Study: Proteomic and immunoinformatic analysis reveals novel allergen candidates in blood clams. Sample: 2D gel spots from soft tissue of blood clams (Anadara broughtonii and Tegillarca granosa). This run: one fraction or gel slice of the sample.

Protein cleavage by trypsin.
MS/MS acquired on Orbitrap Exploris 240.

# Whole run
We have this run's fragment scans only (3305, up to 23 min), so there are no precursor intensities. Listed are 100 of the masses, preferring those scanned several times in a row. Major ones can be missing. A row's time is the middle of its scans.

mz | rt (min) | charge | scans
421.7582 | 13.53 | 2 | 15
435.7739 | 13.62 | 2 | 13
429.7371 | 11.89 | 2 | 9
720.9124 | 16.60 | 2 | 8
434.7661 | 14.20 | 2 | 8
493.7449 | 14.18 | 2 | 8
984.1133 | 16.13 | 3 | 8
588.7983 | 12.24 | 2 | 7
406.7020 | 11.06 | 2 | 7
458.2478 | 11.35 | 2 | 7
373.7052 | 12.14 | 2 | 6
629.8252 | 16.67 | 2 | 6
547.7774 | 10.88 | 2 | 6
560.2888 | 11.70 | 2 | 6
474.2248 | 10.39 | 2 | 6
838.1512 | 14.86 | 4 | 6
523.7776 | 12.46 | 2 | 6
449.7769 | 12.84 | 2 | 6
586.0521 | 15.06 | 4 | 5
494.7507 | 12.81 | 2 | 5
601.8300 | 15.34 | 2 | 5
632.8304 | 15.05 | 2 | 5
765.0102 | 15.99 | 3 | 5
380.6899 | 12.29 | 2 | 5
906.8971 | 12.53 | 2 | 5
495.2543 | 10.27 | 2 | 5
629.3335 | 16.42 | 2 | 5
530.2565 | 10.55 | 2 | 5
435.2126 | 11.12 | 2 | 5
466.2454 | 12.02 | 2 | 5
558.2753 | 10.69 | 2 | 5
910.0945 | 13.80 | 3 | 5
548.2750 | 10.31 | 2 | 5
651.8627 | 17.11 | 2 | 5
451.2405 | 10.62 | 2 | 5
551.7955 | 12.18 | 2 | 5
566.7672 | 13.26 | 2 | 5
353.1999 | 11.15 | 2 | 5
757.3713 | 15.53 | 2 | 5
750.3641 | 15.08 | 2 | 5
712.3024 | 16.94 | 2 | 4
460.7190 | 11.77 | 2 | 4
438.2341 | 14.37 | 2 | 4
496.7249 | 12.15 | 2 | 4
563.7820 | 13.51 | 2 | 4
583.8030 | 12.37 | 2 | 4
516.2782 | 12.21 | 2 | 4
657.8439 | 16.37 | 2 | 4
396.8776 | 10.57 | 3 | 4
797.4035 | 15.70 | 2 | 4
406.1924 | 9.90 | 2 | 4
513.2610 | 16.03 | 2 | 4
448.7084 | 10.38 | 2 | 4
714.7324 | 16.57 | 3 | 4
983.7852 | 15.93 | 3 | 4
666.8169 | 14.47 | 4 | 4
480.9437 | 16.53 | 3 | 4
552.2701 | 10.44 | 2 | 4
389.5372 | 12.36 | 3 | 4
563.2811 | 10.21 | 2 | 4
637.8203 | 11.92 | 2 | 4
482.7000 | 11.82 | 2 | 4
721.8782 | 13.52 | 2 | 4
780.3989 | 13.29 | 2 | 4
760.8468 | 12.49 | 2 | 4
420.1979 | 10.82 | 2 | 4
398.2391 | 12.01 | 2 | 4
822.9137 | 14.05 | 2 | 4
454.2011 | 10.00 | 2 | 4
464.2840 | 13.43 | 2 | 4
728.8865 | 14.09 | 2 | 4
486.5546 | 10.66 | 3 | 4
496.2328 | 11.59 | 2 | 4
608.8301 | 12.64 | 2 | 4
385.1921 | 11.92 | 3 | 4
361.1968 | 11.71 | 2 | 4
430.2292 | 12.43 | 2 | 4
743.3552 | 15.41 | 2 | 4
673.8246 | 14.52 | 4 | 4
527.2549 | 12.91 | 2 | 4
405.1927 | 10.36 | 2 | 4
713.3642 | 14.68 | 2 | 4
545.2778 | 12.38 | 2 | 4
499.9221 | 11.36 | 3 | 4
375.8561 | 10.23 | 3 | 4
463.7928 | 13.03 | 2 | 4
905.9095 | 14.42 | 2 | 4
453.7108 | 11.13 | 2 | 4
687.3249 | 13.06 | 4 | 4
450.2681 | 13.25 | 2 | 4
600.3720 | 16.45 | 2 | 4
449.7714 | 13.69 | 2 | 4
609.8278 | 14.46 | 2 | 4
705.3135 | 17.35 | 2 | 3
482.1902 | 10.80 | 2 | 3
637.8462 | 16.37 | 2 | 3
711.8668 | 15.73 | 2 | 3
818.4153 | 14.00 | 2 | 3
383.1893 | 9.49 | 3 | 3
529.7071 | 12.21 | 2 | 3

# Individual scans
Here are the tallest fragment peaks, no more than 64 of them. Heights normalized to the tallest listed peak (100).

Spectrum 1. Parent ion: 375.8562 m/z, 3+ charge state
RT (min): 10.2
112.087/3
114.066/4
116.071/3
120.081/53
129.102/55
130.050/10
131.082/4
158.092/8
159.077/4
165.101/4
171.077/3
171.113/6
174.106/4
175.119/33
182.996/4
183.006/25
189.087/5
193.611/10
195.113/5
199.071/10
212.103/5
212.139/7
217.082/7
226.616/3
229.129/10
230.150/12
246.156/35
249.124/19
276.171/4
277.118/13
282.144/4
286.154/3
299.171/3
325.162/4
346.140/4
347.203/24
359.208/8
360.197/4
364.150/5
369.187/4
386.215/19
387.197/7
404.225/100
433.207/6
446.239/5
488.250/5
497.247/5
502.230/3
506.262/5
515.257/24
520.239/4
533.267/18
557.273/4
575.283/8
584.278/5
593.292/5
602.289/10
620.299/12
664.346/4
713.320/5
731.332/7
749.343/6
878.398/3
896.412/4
Potential peptides:
- SK(+14.02)FESEGTAR - 0.90
Marked peaks: 112.087 R-NH3 immonium, 120.081 F immonium, 131.082 int(GT-CO), 158.092 y1-NH3+, 159.077 int(GT), 165.101 y3-H2O++, 174.106 y3++, 175.119 y1+, 189.087 int(ES-CO), 193.611 y4-H2O++, 199.071 int(ES-H2O), 212.139 b2-H2O+, 217.082 int(ES), 229.129 y2-NH3+, 230.150 b2+, 246.156 y2+, 249.124 int(FE-CO), 277.118 int(FE), 346.140 int(FES-H2O), 347.203 y3+, 359.208 b3-H2O+, 364.150 int(FES), 386.215 y4-H2O+, 387.197 y4-NH3+, 404.225 y4+, 488.250 b4-H2O+, 506.262 b4+, 515.257 y5-H2O+, 533.267 y5+, 575.283 b5-H2O+, 593.292 b5+, 602.289 y6-H2O+, 620.299 y6+, 731.332 y7-H2O+, 749.343 y7+, 878.398 y8-H2O+, 896.412 y8+

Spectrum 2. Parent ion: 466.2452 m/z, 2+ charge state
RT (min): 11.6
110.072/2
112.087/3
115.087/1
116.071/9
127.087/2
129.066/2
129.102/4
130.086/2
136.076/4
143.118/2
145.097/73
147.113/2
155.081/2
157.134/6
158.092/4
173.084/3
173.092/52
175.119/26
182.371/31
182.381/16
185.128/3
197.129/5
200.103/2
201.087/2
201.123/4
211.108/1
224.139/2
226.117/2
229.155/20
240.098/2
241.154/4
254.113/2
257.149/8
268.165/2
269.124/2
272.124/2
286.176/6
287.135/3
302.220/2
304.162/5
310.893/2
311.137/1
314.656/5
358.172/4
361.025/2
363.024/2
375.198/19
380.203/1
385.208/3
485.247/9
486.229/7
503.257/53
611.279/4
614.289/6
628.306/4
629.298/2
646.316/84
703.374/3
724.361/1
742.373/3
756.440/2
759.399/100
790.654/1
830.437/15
Potential peptides:
- TALE(+14.02)QAER - 0.90
Marked peaks: 112.087 R-NH3 immonium, 145.097 a2+, 155.081 b2-H2O+, 157.134 int(AL-CO), 158.092 y1-NH3+, 173.092 b2+, 175.119 y1+, 185.128 int(AL), 200.103 int(QA), 201.087 int(AE), 229.155 int(LE(+14.02)-CO), 254.113 int(E(+14.02)Q-H2O), 257.149 int(LE(+14.02)), 268.165 b3-H2O+, 272.124 int(E(+14.02)Q), 286.176 b3+, 287.135 y2-NH3+, 304.162 y2+, 314.656 y5-H2O++, 358.172 y3-NH3+, 375.198 y3+, 380.203 y6++, 385.208 int(LE(+14.02)Q), 485.247 y4-H2O+, 486.229 y4-NH3+, 503.257 y4+, 628.306 y5-H2O+, 646.316 y5+, 742.373 y6-NH3+, 759.399 y6+, 830.437 y7+

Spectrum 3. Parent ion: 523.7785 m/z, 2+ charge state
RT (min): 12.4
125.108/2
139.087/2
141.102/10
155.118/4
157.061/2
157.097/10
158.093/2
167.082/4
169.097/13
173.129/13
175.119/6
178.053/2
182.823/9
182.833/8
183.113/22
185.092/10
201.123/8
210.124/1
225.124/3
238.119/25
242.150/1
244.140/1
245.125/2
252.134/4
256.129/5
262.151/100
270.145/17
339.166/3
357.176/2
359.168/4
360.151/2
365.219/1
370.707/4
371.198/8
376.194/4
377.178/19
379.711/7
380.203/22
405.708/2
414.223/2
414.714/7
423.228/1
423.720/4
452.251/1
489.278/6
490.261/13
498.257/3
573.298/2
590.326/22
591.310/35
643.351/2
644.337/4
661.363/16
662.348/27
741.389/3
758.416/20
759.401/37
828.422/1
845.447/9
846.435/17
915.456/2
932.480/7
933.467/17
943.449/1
Potential peptides:
- LSSPATLN(+0.98)SR - 0.99
Marked peaks: 141.102 int(PA-CO), 157.097 int(SP-CO), 158.093 y1-NH3+, 167.082 int(SP-H2O), 169.097 int(PA), 173.129 a2+, 175.119 y1+, 183.113 b2-H2O+, 185.092 int(SP), 201.123 b2+, 238.119 int(SPA-H2O), 244.140 y2-H2O+, 245.125 y2-NH3+, 256.129 int(SPA), 262.151 y2+, 270.145 b3-H2O+, 357.176 int(SPAT), 359.168 y3-H2O+, 360.151 y3-NH3+, 371.198 y7-H2O++, 377.178 y3+, 380.203 y7++, 414.714 y8-H2O++, 423.720 y8++, 490.261 y4+, 498.257 int(PATLN(+0.98)), 573.298 y5-H2O+, 591.310 y5+, 644.337 y6-H2O+, 662.348 y6+, 741.389 y7-H2O+, 759.401 y7+, 828.422 y8-H2O+, 846.435 y8+, 915.456 y9-H2O+, 933.467 y9+

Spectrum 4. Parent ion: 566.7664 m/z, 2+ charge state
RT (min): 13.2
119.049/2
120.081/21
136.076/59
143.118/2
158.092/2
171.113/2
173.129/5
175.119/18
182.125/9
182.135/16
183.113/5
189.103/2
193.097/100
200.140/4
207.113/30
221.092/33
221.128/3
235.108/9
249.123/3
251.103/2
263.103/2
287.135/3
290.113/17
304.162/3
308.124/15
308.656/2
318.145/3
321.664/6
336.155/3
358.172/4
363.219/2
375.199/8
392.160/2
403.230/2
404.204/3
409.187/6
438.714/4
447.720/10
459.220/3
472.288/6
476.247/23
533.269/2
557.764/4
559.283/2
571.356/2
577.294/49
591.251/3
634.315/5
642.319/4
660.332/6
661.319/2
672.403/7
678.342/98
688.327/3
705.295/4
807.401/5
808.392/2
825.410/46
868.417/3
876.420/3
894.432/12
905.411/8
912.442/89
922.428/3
Potential peptides:
- GYSFTTTAER - 0.99
Marked peaks: 120.081 F immonium, 136.076 Y immonium, 158.092 y1-NH3+, 175.119 y1+, 193.097 a2+, 207.113 int(SF-CO), 221.092 b2+, 221.128 int(FT-CO), 235.108 int(SF), 249.123 int(FT), 251.103 int(YS), 287.135 y2-NH3+, 290.113 b3-H2O+, 304.162 y2+, 308.124 b3+, 318.145 int(SFT-H2O), 336.155 int(SFT), 358.172 y3-NH3+, 375.199 y3+, 404.204 y7-H2O++, 447.720 y8-H2O++, 459.220 y4-NH3+, 476.247 y4+, 557.764 parent-H2O++, 559.283 y5-H2O+, 577.294 y5+, 660.332 y6-H2O+, 661.319 y6-NH3+, 678.342 y6+, 807.401 y7-H2O+, 825.410 y7+, 894.432 y8-H2O+, 912.442 y8+

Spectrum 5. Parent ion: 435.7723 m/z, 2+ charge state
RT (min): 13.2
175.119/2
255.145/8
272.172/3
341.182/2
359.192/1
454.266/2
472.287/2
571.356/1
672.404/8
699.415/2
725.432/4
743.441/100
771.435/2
Potential peptides:
- (+28.03)-VATVSLPR - 0.90
Marked peaks: 175.119 y1+, 255.145 y2-NH3+, 272.172 y2+, 359.192 int(ATVS), 472.287 y4+, 571.356 y5+, 672.404 y6+, 725.432 y7-H2O+, 743.441 y7+

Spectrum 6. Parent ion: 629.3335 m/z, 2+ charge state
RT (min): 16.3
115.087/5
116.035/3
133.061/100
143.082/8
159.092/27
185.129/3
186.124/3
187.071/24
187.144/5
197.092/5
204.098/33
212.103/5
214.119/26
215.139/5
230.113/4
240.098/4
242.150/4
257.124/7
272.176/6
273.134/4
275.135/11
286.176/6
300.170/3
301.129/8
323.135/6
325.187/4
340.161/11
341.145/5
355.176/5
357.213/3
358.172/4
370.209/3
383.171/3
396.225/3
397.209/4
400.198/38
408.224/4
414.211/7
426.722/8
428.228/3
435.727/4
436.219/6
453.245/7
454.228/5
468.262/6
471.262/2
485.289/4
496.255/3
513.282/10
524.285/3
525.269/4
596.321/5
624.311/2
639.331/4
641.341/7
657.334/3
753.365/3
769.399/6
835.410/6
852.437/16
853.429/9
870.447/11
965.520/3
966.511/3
Potential peptides:
- VNWIQQTIAAN - 0.99
Marked peaks: 115.087 int(AA-CO), 116.035 y1-NH3+, 133.061 y1+, 143.082 int(AA), 159.092 W immonium, 185.129 int(IA), 186.124 a2+, 187.071 y2-NH3+, 187.144 int(TI-CO), 197.092 b2-NH3+, 204.098 y2+, 212.103 int(QT-H2O), 214.119 b2+, 215.139 int(TI), 230.113 int(QT), 242.150 int(IQ), 257.124 y3-H2O+, 272.176 int(WI-CO), 273.134 int(NW-CO), 275.135 y3+, 286.176 int(TIA), 300.170 int(WI), 301.129 int(NW), 340.161 int(QQT-H2O), 357.213 int(TIAA), 358.172 int(QQT), 370.209 y4-H2O+, 383.171 b3-NH3+, 400.198 b3+, 414.211 int(NWI), 428.228 int(WIQ), 485.289 a4+, 496.255 b4-NH3+, 513.282 b4+, 624.311 b5-NH3+, 641.341 b5+, 769.399 b6+, 852.437 b7-H2O+, 853.429 b7-NH3+, 870.447 b7+, 965.520 b8-H2O+, 966.511 b8-NH3+

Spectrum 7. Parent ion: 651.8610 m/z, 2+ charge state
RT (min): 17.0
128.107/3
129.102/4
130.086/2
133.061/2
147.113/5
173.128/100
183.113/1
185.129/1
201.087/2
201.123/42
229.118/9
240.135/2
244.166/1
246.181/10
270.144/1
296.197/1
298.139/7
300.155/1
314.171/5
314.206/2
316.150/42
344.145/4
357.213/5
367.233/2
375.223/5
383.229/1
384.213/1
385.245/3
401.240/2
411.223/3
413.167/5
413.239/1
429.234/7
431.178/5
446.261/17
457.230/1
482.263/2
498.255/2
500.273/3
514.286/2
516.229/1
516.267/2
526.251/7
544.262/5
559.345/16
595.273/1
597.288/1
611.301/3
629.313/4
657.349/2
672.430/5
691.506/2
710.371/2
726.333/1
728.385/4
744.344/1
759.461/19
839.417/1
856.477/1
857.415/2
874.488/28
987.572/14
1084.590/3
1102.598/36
Potential peptides:
- SLDLDSIIAEVK - 0.99
Marked peaks: 129.102 y1-H2O+, 130.086 y1-NH3+, 147.113 y1+, 173.128 a2+, 183.113 b2-H2O+, 185.129 int(IA), 201.087 int(AE), 201.123 b2+, 229.118 int(LD), 246.181 y2+, 296.197 int(SII-H2O), 298.139 b3-H2O+, 300.155 int(AEV), 314.171 int(IAE), 314.206 int(SII), 316.150 b3+, 344.145 int(DLD), 357.213 y3-H2O+, 375.223 y3+, 385.245 int(SIIA), 401.240 a4+, 411.223 b4-H2O+, 413.239 int(IAEV), 429.234 b4+, 431.178 int(DLDS), 446.261 y4+, 457.230 int(LDLD), 516.267 a5+, 526.251 b5-H2O+, 544.262 b5+, 559.345 y5+, 672.430 y6+, 759.461 y7+, 856.477 y8-H2O+, 874.488 y8+, 987.572 y9+, 1084.590 y10-H2O+, 1102.598 y10+

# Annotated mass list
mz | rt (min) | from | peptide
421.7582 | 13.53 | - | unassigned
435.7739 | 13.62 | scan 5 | (+28.03)-VATVSLPR
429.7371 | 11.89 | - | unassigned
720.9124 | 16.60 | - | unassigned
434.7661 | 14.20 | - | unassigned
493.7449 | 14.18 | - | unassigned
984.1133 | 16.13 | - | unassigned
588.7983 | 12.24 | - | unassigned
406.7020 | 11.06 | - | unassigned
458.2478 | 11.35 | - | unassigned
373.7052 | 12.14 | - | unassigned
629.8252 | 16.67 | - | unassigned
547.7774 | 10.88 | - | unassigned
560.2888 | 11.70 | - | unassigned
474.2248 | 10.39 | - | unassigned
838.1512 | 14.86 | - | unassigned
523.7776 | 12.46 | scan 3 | LSSPATLN(+0.98)SR
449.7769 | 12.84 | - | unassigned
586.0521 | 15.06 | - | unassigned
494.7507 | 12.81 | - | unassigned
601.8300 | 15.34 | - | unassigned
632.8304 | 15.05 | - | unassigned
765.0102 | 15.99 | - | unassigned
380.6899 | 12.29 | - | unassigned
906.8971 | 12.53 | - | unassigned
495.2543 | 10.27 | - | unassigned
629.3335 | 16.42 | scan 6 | VNWIQQTIAAN
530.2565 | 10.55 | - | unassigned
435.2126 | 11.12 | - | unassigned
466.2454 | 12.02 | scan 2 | TALE(+14.02)QAER
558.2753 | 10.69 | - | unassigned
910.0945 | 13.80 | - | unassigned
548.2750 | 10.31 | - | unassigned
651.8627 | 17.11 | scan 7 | SLDLDSIIAEVK
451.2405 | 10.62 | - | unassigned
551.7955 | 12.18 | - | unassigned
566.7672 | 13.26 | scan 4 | GYSFTTTAER
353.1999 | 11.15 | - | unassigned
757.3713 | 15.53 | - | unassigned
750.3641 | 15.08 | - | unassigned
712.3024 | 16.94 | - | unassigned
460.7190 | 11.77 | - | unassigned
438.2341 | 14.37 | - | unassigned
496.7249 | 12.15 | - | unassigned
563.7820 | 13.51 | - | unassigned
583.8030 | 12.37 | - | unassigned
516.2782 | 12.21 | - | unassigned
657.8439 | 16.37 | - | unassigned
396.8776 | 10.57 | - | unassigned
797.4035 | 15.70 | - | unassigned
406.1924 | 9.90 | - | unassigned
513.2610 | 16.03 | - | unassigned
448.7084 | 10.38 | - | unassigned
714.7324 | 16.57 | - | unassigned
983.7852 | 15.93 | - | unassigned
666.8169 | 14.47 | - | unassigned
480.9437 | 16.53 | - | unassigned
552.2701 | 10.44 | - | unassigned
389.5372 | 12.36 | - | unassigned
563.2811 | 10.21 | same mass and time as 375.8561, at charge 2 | SK(+14.02)FESEGTAR
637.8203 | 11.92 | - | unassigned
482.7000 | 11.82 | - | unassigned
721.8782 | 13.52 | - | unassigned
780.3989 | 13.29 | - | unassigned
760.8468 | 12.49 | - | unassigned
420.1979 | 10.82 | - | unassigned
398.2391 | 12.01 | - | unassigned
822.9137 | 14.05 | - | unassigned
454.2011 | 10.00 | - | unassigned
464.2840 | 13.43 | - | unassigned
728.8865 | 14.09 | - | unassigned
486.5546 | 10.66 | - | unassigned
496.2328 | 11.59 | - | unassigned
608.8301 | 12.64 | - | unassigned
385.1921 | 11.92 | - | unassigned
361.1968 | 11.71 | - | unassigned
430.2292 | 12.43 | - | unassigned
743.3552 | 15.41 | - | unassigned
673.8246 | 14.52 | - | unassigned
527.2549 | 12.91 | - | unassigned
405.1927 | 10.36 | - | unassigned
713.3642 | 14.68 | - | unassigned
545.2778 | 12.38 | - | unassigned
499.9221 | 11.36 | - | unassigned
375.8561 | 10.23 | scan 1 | SK(+14.02)FESEGTAR
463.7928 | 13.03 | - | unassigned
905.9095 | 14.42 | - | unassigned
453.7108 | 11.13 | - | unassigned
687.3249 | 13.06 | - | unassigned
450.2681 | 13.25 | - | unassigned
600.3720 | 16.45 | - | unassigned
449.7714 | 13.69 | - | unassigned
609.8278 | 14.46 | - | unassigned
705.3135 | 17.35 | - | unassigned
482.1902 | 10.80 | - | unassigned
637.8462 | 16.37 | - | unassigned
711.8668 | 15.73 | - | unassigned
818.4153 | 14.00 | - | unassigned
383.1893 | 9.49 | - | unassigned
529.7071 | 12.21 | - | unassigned